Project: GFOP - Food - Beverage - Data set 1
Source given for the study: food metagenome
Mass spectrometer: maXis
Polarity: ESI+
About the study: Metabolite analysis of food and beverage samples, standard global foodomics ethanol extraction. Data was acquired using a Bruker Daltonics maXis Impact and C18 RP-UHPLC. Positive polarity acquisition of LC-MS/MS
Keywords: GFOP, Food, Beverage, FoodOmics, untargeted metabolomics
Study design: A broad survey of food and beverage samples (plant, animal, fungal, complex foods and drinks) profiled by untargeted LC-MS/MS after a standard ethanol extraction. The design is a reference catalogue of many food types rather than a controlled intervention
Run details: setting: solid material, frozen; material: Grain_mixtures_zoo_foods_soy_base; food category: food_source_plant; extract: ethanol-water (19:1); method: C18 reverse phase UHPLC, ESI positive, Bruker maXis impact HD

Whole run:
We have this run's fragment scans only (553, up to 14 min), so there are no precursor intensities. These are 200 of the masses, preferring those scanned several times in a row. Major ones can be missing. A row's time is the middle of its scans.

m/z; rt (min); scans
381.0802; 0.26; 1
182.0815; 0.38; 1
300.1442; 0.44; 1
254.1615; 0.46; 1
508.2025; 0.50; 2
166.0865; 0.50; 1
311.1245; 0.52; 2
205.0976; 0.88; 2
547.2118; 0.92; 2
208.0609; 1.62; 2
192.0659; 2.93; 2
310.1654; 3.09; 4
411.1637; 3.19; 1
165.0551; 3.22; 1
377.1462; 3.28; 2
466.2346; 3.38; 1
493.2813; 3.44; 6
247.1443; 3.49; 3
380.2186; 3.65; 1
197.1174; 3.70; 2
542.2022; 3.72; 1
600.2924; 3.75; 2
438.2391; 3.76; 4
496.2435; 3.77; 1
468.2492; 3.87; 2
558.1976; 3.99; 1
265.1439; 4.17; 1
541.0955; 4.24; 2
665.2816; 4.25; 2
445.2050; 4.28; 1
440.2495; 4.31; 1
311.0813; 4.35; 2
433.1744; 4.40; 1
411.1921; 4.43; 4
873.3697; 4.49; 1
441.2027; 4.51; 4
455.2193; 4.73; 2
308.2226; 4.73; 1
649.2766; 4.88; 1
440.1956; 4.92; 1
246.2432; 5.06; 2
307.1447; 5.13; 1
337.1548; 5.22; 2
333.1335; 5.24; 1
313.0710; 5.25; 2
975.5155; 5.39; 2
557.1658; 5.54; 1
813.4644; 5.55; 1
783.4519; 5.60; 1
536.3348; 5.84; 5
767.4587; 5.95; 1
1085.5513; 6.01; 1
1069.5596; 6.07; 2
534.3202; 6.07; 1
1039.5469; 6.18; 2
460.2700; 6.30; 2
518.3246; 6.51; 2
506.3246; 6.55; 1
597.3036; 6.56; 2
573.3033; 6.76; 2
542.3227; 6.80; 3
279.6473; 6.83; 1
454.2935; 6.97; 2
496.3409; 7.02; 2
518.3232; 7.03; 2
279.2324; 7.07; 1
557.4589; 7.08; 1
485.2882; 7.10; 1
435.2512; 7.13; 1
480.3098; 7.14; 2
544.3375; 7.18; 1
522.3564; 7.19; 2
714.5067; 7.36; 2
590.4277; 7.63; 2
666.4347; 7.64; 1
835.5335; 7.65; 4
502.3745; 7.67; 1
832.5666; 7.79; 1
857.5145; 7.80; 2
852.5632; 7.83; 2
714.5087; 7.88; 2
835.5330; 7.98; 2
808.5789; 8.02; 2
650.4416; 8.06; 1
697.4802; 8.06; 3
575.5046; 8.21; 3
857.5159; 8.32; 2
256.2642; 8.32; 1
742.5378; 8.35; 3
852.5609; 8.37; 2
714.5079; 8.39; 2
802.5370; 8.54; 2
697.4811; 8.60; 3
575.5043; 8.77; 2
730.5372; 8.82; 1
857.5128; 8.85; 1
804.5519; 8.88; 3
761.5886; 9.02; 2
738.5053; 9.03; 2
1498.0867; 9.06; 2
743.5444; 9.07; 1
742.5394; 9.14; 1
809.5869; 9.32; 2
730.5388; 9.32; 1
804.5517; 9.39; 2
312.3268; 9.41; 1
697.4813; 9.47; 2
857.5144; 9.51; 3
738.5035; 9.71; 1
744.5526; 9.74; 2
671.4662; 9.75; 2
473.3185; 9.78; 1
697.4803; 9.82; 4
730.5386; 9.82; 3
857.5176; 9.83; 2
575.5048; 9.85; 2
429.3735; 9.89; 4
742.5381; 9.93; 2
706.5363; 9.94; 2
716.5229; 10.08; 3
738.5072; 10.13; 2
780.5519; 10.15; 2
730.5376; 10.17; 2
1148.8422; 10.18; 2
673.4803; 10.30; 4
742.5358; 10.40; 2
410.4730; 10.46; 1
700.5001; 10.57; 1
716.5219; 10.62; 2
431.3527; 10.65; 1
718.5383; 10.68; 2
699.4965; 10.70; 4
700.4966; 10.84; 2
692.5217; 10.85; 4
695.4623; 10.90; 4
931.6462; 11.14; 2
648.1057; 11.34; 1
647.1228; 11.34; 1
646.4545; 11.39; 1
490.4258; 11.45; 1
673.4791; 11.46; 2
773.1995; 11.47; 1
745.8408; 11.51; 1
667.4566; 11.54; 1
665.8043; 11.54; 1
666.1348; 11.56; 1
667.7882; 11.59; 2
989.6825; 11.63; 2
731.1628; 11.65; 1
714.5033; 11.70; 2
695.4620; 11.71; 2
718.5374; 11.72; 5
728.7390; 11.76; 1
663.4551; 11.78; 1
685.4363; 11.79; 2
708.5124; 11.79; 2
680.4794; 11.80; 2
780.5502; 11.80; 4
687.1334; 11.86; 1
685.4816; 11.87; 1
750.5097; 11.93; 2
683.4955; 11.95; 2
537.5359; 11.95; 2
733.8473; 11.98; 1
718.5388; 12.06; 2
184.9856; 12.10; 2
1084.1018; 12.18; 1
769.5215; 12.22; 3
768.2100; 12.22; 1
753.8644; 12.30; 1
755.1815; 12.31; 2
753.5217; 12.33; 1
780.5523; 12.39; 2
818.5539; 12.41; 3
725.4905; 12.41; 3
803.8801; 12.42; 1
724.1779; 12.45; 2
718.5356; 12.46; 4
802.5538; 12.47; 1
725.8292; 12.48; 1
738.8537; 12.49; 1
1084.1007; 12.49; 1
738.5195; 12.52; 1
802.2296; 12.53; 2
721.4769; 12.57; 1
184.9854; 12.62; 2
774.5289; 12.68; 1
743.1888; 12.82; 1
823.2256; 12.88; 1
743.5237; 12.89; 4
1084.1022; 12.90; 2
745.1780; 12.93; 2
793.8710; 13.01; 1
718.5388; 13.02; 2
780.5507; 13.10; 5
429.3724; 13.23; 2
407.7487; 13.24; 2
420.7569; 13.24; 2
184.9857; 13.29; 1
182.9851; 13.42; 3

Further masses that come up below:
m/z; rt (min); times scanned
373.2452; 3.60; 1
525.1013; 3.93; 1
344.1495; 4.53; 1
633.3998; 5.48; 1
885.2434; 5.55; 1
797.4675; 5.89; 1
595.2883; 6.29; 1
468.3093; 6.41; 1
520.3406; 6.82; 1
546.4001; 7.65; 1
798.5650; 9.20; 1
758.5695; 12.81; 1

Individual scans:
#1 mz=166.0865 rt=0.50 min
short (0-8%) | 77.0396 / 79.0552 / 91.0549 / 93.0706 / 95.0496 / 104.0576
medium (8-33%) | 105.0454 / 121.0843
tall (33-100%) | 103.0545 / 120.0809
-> Level 2: Phenylalanine | C9H11NO2 | [M+H]+ | c1ccc(CC(N)C(=O)O)cc1 Regioisomers cannot be ruled out by MS2.
Fragment ions:
79.0552 C6H7+ loss of C3H5NO2
91.0549 C7H7+ benzyl/tropylium
93.0706 C7H9+ loss of C2H3NO2
95.0496 C6H7O+ loss of C3H5NO
103.0545 C8H7+ loss of CH5NO2
120.0809 C8H10N+ phenylalanine immonium

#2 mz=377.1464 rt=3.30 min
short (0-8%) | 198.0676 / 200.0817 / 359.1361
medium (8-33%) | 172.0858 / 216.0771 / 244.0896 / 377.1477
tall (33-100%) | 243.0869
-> C17H20N4O6, seen as [M+H]+. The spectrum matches Riboflavin, Cc1cc2nc3c(O)nc(=O)nc-3n(CC(O)C(O)C(O)CO)c2cc1C (MSI level 2). No standard was run, so an isomer is possible.
Fragment ions:
200.0817 C11H10N3O+
359.1361 C17H19N4O5+ loss of H2O
377.1477 C17H21N4O6+ precursor

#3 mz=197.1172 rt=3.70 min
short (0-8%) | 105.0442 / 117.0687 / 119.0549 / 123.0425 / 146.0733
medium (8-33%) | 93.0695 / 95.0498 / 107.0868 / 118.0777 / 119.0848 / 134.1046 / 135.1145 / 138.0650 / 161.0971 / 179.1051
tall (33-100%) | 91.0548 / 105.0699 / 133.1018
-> [M+H]+, C11H16O3, CC1(C)CC(O)CC2(C)OC(=O)C=C12, Loliolide [level 2].
Fragment ions:
91.0548 C7H7+
93.0695 C7H9+
95.0498 C6H7O+
105.0699 C8H9+ loss of C3H8O3
119.0848 C9H11+ loss of C2H6O3
133.1018 C10H13+ loss of CH2O2 + H2O
161.0971 C11H13O+ loss of 2 H2O

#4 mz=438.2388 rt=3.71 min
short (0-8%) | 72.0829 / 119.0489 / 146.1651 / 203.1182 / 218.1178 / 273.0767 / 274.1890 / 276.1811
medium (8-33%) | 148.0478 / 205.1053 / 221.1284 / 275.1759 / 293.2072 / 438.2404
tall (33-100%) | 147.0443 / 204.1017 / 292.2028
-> Dicoumaroyl Spermidine, C25H31N3O4, [M+H]+, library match (level 2). SMILES O=C(C=Cc1ccc(O)cc1)NCCCCNCCCNC(=O)C=Cc1ccc(O)cc1 Stereochemistry is not determined.
Fragment ions:
119.0489 C8H7O+
146.1651 C7H20N3+
147.0443 C9H7O2+ coumaroyl acylium
203.1182 C12H15N2O+
204.1017 C12H14NO2+
221.1284 C12H17N2O2+
275.1759 C16H23N2O2+
292.2028 C16H26N3O2+
438.2404 C25H32N3O4+ precursor

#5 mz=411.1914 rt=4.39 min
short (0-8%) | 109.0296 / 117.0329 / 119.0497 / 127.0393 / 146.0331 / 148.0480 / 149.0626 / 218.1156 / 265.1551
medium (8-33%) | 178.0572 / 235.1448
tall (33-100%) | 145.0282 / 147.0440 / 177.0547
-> Likely COc1cc(C=CC(=O)NCCCCNC(=O)C=Cc2ccc(O)cc2)ccc1O (C23H26N2O5, [M+H]+). (p = 0.73).
Fragment ions:
119.0497 C8H7O+
145.0282 C9H5O2+
147.0440 C9H7O2+ coumaroyl acylium
177.0547 C10H9O3+ feruloyl acylium
235.1448 C13H19N2O2+
265.1551 C14H21N2O3+
Chance of each structure for C23H26N2O5 [M+H]+:
0.73 COc1cc(C=CC(=O)NCCCCNC(=O)C=Cc2ccc(O)cc2)ccc1O
0.04 Coumaroyl feruloylputrescine, COc1cc(C=CC(=O)N(CCCCN)C(=O)C=Cc2ccc(O)cc2)ccc1O
0.23 other

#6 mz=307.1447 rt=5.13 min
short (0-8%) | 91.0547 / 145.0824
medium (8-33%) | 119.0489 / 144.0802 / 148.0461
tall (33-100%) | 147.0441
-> Tentatively O=C(C=Cc1ccc(O)cc1)NCCc1c[nH]c2ccccc12 (C19H18N2O2, [M+H]+). (p = 0.57).
Fragment ions:
119.0489 C8H7O+
144.0802 C10H10N+
147.0441 C9H7O2+
Chance of each structure for C19H18N2O2 [M+H]+:
0.57 O=C(C=Cc1ccc(O)cc1)NCCc1c[nH]c2ccccc12
0.03 O=C(C=Cc1ccc(O)cc1)NCCc1cc2ccccc2[nH]1
0.40 other

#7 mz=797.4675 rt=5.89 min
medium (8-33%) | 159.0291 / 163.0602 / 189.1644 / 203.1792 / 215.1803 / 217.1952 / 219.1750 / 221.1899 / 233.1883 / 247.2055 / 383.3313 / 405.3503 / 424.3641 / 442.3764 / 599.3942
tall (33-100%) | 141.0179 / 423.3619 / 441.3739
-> [M+H]+ of C42H68O14; a weak lead is Soyasaponin III, CC1(C)CC(O)C2(C)CCC3(C)C(=CCC4C5(C)CCC(OC6OC(C(=O)O)C(O)C(O)C6OC6OC(CO)C(O)C(O)C6O)C(C)(CO)C5CCC43C)C2C1 or something close to it. (p = 0.69). Likely class: Prenol lipids.
Fragment ions:
141.0179 C6H5O4+
159.0291 C6H7O5+
163.0602 C6H11O5+
189.1644 C14H21+
203.1792 C15H23+
215.1803 C16H23+
217.1952 C16H25+
219.1750 C15H23O+
221.1899 C15H25O+
247.2055 C17H27O+
383.3313 C27H43O+
405.3503 C30H45+
423.3619 C30H47O+
441.3739 C30H49O2+
599.3942 C36H55O7+

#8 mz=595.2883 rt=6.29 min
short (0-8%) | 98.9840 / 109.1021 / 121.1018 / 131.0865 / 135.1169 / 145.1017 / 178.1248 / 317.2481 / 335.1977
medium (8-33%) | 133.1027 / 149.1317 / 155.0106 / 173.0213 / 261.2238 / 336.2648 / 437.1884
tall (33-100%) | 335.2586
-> Likely the lipid LPI 18:3 (C27H47O12P, [M+H]+). (p = 0.75).
Fragment ions:
98.9840 H4O4P+
109.1021 C8H13+
121.1018 C9H13+
131.0865 C10H11+
135.1169 C10H15+
145.1017 C11H13+
149.1317 C11H17+
155.0106 C3H8O5P+
173.0213 C3H10O6P+
317.2481 C21H33O2+
335.1977 C16H32O5P+
335.2586 C21H35O3+

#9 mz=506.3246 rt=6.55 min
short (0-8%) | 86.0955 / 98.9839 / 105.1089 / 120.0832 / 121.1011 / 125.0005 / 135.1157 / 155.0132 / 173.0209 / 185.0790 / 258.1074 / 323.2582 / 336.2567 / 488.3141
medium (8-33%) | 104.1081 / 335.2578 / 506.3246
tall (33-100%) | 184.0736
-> Level 3: LPC 17:2 | C25H48NO7P | [M+H]+.
Fragment ions:
184.0736 C5H15NO4P+
323.2582 C20H35O3+
335.2578 C21H35O3+
488.3141 C25H47NO6P+ loss of H2O
506.3246 C25H49NO7P+ precursor

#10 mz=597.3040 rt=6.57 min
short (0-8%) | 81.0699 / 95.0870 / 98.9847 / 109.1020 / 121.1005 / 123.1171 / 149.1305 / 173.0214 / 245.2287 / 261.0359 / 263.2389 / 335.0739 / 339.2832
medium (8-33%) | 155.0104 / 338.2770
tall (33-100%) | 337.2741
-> A weak lead: LPI 18:2, C27H49O12P, [M+H]+. (p = 0.67).
Fragment ions:
98.9847 H4O4P+
109.1020 C8H13+
155.0104 C3H8O5P+
173.0214 C3H10O6P+
335.0739 C9H20O11P+
337.2741 C21H37O3+

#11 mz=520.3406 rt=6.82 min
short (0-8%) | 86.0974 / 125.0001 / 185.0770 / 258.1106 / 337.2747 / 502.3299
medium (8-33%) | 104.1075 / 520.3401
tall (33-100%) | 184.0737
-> [M+H]+ of LPC 18:2, C26H50NO7P (rule-based lipid annotation). Double-bond position and branching are not determined.
Fragment ions:
104.1075 C5H14NO+
125.0001 C2H6O4P+
184.0737 C5H15NO4P+
502.3299 C26H49NO6P+ loss of H2O
520.3401 C26H51NO7P+ precursor

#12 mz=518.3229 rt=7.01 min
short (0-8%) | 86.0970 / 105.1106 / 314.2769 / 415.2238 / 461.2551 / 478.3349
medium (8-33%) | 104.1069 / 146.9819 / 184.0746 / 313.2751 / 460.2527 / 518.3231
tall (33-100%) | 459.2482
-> Tentative: LPC 16:0 (C24H50NO7P, [M+Na]+). Branching and the place of the chain on the backbone are not determined.
Fragment ions:
86.0970 C5H12N+
104.1069 C5H14NO+
146.9819 C2H5NaO4P+
313.2751 C19H37O3+
415.2238 C19H37NaO6P+
459.2482 C21H41NaO7P+ loss of C3H9N
518.3231 C24H50NNaO7P+ precursor

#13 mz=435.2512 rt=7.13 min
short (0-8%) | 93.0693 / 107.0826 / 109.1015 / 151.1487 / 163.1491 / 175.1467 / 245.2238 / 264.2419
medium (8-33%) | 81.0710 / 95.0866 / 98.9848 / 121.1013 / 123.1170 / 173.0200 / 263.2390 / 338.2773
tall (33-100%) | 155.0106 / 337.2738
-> A weak lead: LPA 18:2, C21H39O7P, [M+H]+. This scan alone may not settle the call. (p = 0.61).
Fragment ions:
93.0693 C7H9+
95.0866 C7H11+
98.9848 H4O4P+
109.1015 C8H13+
121.1013 C9H13+
123.1170 C9H15+
151.1487 C11H19+
155.0106 C3H8O5P+
163.1491 C12H19+
337.2738 C21H37O3+ loss of H3PO4

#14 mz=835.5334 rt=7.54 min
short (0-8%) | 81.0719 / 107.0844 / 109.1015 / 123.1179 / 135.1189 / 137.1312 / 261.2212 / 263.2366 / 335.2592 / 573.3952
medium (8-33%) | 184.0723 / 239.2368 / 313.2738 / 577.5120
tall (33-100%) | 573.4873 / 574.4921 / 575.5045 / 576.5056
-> Likely the lipid PI 34:2 (C43H79O13P, [M+H]+). Another ion of the same compound would help confirm this. (p = 0.89).
Fragment ions:
109.1015 C8H13+
123.1179 C9H15+
239.2368 C16H31O+
263.2366 C18H31O+
313.2738 C19H37O3+
573.4873 C37H65O4+
575.5045 C37H67O4+

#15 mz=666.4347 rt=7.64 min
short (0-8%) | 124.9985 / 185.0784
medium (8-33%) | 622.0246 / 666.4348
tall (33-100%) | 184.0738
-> Likely the lipid PC 25:1;O2 (C33H64NO10P, [M+H]+). (p = 0.81).
Fragment ions:
184.0738 C5H15NO4P+
666.4348 C33H65NO10P+ precursor

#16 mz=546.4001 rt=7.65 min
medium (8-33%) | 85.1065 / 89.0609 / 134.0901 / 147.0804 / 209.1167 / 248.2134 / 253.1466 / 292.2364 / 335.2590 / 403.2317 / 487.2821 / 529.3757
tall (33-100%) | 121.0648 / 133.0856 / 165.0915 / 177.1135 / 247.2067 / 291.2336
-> [M+NH4]+ of C29H52O8; a weak lead is CCCCCCCCCc1ccc(OCCOCCOCCOCCOCCOCCOCCO)cc1 or something close to it. (p = 0.52).
Fragment ions:
121.0648 C8H9O+
147.0804 C10H11O+
165.0915 C10H13O2+
209.1167 C12H17O3+
247.2067 C17H27O+
248.2134 C17H28O+•
253.1466 C17H19NO+•
403.2317 C20H35O8+
529.3757 C29H53O8+ loss of NH3
Chance of each structure for C29H52O8 [M+NH4]+:
0.21 CCCCCCCCCc1ccc(OCCOCCOCCOCCOCCOCCOCCO)cc1
0.18 CCCCCCC(C)(C)c1ccc(OCCOCCOCCOCCOCCOCCOCCO)cc1
0.61 other

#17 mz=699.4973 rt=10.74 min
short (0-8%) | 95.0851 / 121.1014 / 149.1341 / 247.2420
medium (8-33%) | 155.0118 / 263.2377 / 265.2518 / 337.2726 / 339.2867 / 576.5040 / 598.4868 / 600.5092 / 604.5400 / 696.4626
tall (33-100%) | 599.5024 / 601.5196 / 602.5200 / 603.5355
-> [M+H]+ of PA 36:3, C39H71O8P. (p = 0.96).
Fragment ions:
95.0851 C7H11+
121.1014 C9H13+
247.2420 C18H31+
263.2377 C18H31O+
265.2518 C18H33O+
337.2726 C21H37O3+
599.5024 C39H67O4+
600.5092 C39H68O4+•
601.5196 C39H69O4+ loss of H3PO4
603.5355 C39H71O4+ loss of HO4P

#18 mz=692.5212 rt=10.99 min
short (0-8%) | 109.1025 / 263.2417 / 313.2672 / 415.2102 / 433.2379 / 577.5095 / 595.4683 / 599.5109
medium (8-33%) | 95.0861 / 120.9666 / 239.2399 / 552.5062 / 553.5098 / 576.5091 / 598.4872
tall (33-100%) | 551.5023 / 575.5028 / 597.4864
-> [M+H]+ of PE 32:0, C37H74NO8P (rule-based lipid annotation).
Fragment ions:
95.0861 C7H11+
551.5023 C35H67O4+
595.4683 C32H68O7P+ loss of C5H7NO
597.4864 C32H70O7P+ loss of C5H5NO

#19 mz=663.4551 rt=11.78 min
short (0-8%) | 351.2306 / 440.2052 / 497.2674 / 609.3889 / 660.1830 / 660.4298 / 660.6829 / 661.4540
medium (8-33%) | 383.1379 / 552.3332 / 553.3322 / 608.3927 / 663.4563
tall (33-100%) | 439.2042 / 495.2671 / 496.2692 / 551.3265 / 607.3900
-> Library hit: Tris(2,4-di-tert-butylphenyl)phosphate; C42H63O4P; [M+H]+; CC(C)(C)c1ccc(OP(=O)(Oc2ccc(C(C)(C)C)cc2C(C)(C)C)Oc2ccc(C(C)(C)C)cc2C(C)(C)C)c(C(C)(C)C)c1. Stereochemistry is not determined.
Fragment ions:
439.2042 C26H32O4P+
495.2671 C30H40O4P+
551.3265 C34H48O4P+
607.3900 C38H56O4P+ loss of C4H8

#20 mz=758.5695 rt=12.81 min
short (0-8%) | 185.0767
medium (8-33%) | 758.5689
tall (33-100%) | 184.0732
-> phosphatidylcholine; PC 34:2; C42H80NO8P; [M+H]+. Only the total of carbons and double bonds is known.
Fragment ions:
184.0732 C5H15NO4P+
758.5689 C42H81NO8P+ precursor

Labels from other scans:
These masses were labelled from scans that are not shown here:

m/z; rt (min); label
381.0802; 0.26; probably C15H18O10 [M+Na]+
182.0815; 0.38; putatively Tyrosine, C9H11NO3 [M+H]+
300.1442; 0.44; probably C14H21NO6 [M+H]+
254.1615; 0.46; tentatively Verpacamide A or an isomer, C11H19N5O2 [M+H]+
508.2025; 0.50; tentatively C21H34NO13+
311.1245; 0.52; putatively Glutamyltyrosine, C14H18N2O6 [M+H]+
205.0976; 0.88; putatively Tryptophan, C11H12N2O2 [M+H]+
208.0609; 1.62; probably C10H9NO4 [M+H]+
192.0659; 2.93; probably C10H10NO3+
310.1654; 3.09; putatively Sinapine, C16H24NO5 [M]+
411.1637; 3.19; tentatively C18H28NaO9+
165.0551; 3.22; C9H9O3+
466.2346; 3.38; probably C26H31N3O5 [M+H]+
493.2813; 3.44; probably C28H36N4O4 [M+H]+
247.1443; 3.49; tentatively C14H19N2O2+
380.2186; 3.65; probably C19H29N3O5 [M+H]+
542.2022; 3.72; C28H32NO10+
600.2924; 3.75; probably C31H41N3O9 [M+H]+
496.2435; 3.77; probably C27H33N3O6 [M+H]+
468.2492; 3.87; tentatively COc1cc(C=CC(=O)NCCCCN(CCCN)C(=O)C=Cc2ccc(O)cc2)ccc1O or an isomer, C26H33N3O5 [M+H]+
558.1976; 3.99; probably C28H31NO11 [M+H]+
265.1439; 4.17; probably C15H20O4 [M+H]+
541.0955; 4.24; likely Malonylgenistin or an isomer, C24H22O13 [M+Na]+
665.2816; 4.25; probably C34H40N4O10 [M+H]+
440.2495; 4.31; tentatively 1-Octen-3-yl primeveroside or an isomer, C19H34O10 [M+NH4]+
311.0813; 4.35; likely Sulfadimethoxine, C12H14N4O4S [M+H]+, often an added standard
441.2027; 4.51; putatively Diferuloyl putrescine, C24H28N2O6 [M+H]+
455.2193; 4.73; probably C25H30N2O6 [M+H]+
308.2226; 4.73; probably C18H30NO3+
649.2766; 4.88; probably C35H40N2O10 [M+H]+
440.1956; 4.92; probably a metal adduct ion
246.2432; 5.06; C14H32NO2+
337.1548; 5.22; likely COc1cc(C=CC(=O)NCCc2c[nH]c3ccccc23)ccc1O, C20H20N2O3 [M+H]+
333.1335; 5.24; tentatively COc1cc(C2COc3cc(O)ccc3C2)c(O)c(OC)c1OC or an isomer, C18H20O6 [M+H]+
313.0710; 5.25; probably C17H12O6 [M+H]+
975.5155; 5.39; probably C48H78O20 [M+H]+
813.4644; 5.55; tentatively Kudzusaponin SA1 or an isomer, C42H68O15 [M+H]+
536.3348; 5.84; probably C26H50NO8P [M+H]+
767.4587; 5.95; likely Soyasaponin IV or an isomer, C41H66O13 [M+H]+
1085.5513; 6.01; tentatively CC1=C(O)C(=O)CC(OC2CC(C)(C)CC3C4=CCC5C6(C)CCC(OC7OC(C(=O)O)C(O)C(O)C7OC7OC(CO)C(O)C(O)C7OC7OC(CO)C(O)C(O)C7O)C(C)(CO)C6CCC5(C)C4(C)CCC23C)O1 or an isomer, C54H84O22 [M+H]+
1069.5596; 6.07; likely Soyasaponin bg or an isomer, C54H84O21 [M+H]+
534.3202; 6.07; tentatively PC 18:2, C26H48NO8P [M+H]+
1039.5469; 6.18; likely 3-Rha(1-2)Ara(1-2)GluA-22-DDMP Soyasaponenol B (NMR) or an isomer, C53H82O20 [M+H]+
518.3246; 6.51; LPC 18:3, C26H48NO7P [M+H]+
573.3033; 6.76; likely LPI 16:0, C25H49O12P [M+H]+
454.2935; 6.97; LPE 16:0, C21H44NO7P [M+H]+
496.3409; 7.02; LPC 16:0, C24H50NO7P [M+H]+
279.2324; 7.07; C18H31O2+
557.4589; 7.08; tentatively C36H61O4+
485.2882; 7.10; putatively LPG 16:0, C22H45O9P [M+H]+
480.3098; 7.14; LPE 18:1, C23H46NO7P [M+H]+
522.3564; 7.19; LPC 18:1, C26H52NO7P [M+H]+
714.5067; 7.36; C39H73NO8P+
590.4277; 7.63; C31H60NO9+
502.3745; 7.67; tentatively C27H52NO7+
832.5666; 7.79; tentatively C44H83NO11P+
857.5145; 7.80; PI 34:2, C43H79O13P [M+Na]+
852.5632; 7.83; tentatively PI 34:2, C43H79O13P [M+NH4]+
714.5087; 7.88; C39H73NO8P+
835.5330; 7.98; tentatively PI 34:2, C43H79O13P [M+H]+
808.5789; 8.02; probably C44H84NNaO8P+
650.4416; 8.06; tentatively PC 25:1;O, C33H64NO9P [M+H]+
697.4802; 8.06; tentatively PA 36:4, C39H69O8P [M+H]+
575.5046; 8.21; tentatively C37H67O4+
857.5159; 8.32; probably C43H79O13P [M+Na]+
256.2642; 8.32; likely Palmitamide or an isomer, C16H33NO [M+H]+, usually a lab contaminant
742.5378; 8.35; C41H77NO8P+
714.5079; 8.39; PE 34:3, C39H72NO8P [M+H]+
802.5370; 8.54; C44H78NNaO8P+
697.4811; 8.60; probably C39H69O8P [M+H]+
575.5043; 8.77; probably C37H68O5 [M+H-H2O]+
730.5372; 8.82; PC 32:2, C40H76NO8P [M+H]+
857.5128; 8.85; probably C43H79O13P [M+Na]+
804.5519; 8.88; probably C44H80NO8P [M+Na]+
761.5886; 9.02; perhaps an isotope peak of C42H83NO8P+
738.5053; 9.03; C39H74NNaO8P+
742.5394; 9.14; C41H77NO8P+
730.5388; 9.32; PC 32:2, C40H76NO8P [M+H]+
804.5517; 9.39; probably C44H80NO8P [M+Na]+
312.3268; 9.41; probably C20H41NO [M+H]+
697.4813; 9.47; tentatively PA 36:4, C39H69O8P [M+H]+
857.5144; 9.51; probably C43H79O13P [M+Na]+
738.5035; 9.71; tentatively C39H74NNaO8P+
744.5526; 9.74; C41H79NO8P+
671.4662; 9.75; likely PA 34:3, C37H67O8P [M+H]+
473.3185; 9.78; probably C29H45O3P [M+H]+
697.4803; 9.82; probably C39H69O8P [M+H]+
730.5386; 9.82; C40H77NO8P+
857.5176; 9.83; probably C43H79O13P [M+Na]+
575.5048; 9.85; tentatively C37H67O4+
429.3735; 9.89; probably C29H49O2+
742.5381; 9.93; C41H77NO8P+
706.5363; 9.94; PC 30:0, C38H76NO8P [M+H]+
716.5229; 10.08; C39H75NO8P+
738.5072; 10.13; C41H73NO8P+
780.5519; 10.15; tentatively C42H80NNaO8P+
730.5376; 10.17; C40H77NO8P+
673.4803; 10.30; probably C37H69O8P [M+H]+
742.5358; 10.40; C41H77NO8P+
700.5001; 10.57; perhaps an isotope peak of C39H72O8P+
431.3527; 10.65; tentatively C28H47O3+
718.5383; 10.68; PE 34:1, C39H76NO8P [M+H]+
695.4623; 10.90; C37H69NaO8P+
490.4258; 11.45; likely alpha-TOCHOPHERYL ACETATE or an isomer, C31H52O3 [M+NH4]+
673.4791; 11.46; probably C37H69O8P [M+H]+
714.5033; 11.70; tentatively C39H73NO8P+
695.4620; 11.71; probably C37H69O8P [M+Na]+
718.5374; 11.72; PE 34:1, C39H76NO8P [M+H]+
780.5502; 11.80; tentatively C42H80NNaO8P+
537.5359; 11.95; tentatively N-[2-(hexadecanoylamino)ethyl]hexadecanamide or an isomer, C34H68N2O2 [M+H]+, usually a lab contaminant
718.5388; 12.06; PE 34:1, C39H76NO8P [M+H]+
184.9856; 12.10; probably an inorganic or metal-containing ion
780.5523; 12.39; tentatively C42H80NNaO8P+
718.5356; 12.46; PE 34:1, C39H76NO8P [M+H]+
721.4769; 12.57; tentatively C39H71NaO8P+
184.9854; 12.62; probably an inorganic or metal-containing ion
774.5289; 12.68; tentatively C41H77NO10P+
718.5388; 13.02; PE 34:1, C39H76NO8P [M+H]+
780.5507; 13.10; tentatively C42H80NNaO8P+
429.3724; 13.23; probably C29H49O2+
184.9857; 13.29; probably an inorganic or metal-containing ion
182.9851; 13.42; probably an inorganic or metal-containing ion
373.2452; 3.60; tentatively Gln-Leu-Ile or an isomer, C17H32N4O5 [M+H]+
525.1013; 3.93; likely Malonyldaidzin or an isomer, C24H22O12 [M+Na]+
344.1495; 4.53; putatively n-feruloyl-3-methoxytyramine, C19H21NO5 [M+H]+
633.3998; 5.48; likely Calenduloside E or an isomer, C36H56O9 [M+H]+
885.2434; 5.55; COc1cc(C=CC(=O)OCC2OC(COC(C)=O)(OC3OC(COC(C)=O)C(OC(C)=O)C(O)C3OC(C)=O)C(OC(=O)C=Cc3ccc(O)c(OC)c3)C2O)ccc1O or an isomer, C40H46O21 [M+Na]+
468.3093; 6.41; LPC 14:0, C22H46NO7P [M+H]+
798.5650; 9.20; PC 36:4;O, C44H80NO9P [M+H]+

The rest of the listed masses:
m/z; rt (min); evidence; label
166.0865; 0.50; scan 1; putatively Phenylalanine, C9H11NO2 [M+H]+
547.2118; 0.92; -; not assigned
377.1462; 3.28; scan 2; putatively Riboflavin, C17H20N4O6 [M+H]+
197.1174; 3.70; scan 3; putatively Loliolide, C11H16O3 [M+H]+
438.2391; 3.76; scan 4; putatively Dicoumaroyl Spermidine, C25H31N3O4 [M+H]+
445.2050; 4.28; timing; probably [M+Na]+ of the molecule that gives 440.2495 (tentatively 1-Octen-3-yl primeveroside or an isomer)
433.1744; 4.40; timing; probably [M+Na]+ of the molecule that gives 411.1921 (C23H26N2O5)
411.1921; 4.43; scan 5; likely COc1cc(C=CC(=O)NCCCCNC(=O)C=Cc2ccc(O)cc2)ccc1O, C23H26N2O5 [M+H]+
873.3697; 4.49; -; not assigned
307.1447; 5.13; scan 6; tentatively O=C(C=Cc1ccc(O)cc1)NCCc1c[nH]c2ccccc12, C19H18N2O2 [M+H]+
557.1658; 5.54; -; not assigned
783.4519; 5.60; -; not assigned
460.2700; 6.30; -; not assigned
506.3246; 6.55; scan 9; LPC 17:2, C25H48NO7P [M+H]+
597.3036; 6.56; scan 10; tentatively LPI 18:2, C27H49O12P [M+H]+
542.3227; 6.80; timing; probably [M+Na]+ of the molecule that gives 520.3406 (LPC 18:2)
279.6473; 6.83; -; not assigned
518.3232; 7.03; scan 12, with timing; probably [M+Na]+ of the molecule that gives 496.3409 (LPC 16:0)
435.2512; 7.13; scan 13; tentatively LPA 18:2, C21H39O7P [M+H]+
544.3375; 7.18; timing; probably [M+Na]+ of the molecule that gives 522.3564 (LPC 18:1)
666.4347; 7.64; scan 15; likely PC 25:1;O2, C33H64NO10P [M+H]+
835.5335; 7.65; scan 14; likely PI 34:2, C43H79O13P [M+H]+
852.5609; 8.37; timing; probably [M+NH4]+ of the molecule that gives 857.5159 (C43H79O13P)
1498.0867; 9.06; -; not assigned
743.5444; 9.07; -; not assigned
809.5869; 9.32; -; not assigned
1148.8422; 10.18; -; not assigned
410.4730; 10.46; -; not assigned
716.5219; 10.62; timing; probably [M+NH4]+ of the molecule that gives 699.4965 (PA 36:3)
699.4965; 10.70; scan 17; PA 36:3, C39H71O8P [M+H]+
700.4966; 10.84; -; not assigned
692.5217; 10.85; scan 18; PE 32:0, C37H74NO8P [M+H]+
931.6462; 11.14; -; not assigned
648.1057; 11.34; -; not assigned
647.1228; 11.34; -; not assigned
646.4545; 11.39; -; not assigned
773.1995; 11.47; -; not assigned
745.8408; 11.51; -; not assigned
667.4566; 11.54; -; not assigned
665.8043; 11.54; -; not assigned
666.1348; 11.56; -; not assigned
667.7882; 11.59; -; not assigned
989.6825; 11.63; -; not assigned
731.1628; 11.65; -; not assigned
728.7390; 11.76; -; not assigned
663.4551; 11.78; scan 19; putatively Tris(2,4-di-tert-butylphenyl)phosphate, C42H63O4P [M+H]+, usually a lab contaminant
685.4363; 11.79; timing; probably [M+Na]+ of the molecule that gives 663.4551 (putatively Tris(2,4-di-tert-butylphenyl)phosphate), usually a lab contaminant
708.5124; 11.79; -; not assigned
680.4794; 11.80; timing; probably [M+NH4]+ of the molecule that gives 663.4551 (putatively Tris(2,4-di-tert-butylphenyl)phosphate), usually a lab contaminant
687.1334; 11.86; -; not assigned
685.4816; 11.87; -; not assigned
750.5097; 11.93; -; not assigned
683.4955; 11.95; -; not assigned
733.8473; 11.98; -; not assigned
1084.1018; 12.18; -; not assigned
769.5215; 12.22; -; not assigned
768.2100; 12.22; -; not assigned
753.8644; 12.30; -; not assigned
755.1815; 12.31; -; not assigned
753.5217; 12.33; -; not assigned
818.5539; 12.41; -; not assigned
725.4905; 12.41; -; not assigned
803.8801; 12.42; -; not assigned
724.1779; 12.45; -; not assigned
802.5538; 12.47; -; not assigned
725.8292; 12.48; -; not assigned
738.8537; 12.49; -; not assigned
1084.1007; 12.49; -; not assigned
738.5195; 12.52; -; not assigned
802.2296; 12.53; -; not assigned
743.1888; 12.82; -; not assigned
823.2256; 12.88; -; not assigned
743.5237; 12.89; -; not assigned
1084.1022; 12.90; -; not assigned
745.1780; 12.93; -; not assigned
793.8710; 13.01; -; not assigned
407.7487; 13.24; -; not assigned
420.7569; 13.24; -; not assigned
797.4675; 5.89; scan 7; tentatively Soyasaponin III or an isomer, C42H68O14 [M+H]+
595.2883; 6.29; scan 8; likely LPI 18:3, C27H47O12P [M+H]+
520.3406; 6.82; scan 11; LPC 18:2, C26H50NO7P [M+H]+
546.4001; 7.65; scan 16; tentatively CCCCCCCCCc1ccc(OCCOCCOCCOCCOCCOCCOCCO)cc1 or an isomer, C29H52O8 [M+NH4]+, usually a lab contaminant
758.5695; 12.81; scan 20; PC 34:2, C42H80NO8P [M+H]+

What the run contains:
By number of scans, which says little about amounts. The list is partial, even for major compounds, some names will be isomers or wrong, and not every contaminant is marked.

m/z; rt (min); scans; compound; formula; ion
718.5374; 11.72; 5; PE 34:1; C39H76NO8P; [M+H]+
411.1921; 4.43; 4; likely COc1cc(C=CC(=O)NCCCCNC(=O)C=Cc2ccc(O)cc2)ccc1O; C23H26N2O5; [M+H]+
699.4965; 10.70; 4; PA 36:3; C39H71O8P; [M+H]+
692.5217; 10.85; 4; PE 32:0; C37H74NO8P; [M+H]+
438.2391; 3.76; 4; putatively Dicoumaroyl Spermidine; C25H31N3O4; [M+H]+
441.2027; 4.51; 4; putatively Diferuloyl putrescine; C24H28N2O6; [M+H]+
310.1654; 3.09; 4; putatively Sinapine; C16H24NO5; [M]+
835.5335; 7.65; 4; likely PI 34:2; C43H79O13P; [M+H]+
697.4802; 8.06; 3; tentatively PA 36:4; C39H69O8P; [M+H]+
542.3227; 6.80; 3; LPC 18:2; C26H50NO7P; probably [M+Na]+
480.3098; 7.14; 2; LPE 18:1; C23H46NO7P; [M+H]+
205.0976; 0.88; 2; putatively Tryptophan; C11H12N2O2; [M+H]+
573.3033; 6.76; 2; likely LPI 16:0; C25H49O12P; [M+H]+
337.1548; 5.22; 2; likely COc1cc(C=CC(=O)NCCc2c[nH]c3ccccc23)ccc1O; C20H20N2O3; [M+H]+
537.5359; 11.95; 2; tentatively N-[2-(hexadecanoylamino)ethyl]hexadecanamide or an isomer, usually a lab contaminant; C34H68N2O2; [M+H]+
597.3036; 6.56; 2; tentatively LPI 18:2; C27H49O12P; [M+H]+
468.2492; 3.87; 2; tentatively COc1cc(C=CC(=O)NCCCCN(CCCN)C(=O)C=Cc2ccc(O)cc2)ccc1O or an isomer; C26H33N3O5; [M+H]+
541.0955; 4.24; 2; likely Malonylgenistin or an isomer; C24H22O13; [M+Na]+
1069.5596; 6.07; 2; likely Soyasaponin bg or an isomer; C54H84O21; [M+H]+
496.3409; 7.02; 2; LPC 16:0; C24H50NO7P; [M+H]+
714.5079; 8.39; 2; PE 34:3; C39H72NO8P; [M+H]+
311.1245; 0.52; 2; putatively Glutamyltyrosine; C14H18N2O6; [M+H]+
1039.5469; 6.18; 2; likely 3-Rha(1-2)Ara(1-2)GluA-22-DDMP Soyasaponenol B (NMR) or an isomer; C53H82O20; [M+H]+
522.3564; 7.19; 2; LPC 18:1; C26H52NO7P; [M+H]+
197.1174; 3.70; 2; putatively Loliolide; C11H16O3; [M+H]+
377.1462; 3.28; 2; putatively Riboflavin; C17H20N4O6; [M+H]+
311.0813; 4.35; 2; likely Sulfadimethoxine, often an added standard; C12H14N4O4S; [M+H]+
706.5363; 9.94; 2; PC 30:0; C38H76NO8P; [M+H]+
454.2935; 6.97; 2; LPE 16:0; C21H44NO7P; [M+H]+
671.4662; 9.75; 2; likely PA 34:3; C37H67O8P; [M+H]+
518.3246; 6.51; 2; LPC 18:3; C26H48NO7P; [M+H]+
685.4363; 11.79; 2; putatively Tris(2,4-di-tert-butylphenyl)phosphate, usually a lab contaminant; C42H63O4P; probably [M+Na]+
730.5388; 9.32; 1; PC 32:2; C40H76NO8P; [M+H]+
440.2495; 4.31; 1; tentatively 1-Octen-3-yl primeveroside or an isomer; C19H34O10; [M+NH4]+
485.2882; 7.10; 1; putatively LPG 16:0; C22H45O9P; [M+H]+
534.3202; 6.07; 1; tentatively PC 18:2; C26H48NO8P; [M+H]+
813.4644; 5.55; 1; tentatively Kudzusaponin SA1 or an isomer; C42H68O15; [M+H]+
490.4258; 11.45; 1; likely alpha-TOCHOPHERYL ACETATE or an isomer; C31H52O3; [M+NH4]+
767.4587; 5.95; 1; likely Soyasaponin IV or an isomer; C41H66O13; [M+H]+
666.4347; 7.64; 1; likely PC 25:1;O2; C33H64NO10P; [M+H]+
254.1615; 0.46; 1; tentatively Verpacamide A or an isomer; C11H19N5O2; [M+H]+
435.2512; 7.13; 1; tentatively LPA 18:2; C21H39O7P; [M+H]+
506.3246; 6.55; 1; LPC 17:2; C25H48NO7P; [M+H]+
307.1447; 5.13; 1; tentatively O=C(C=Cc1ccc(O)cc1)NCCc1c[nH]c2ccccc12; C19H18N2O2; [M+H]+
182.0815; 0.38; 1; putatively Tyrosine; C9H11NO3; [M+H]+
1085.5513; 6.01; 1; tentatively CC1=C(O)C(=O)CC(OC2CC(C)(C)CC3C4=CCC5C6(C)CCC(OC7OC(C(=O)O)C(O)C(O)C7OC7OC(CO)C(O)C(O)C7OC7OC(CO)C(O)C(O)C7O)C(C)(CO)C6CCC5(C)C4(C)CCC23C)O1 or an isomer; C54H84O22; [M+H]+
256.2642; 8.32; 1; likely Palmitamide or an isomer, usually a lab contaminant; C16H33NO; [M+H]+
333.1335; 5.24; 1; tentatively COc1cc(C2COc3cc(O)ccc3C2)c(O)c(OC)c1OC or an isomer; C18H20O6; [M+H]+
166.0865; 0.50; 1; putatively Phenylalanine; C9H11NO2; [M+H]+
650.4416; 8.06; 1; tentatively PC 25:1;O; C33H64NO9P; [M+H]+
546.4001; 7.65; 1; tentatively CCCCCCCCCc1ccc(OCCOCCOCCOCCOCCOCCOCCO)cc1 or an isomer, usually a lab contaminant; C29H52O8; [M+NH4]+
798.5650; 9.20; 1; PC 36:4;O; C44H80NO9P; [M+H]+
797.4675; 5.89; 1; tentatively Soyasaponin III or an isomer; C42H68O14; [M+H]+
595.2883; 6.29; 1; likely LPI 18:3; C27H47O12P; [M+H]+
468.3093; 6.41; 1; LPC 14:0; C22H46NO7P; [M+H]+
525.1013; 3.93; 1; likely Malonyldaidzin or an isomer; C24H22O12; [M+Na]+
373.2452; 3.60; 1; tentatively Gln-Leu-Ile or an isomer; C17H32N4O5; [M+H]+
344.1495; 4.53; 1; putatively n-feruloyl-3-methoxytyramine; C19H21NO5; [M+H]+
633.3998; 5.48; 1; likely Calenduloside E or an isomer; C36H56O9; [M+H]+
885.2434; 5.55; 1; COc1cc(C=CC(=O)OCC2OC(COC(C)=O)(OC3OC(COC(C)=O)C(OC(C)=O)C(O)C3OC(C)=O)C(OC(=O)C=Cc3ccc(O)c(OC)c3)C2O)ccc1O or an isomer; C40H46O21; [M+Na]+
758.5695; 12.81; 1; PC 34:2; C42H80NO8P; [M+H]+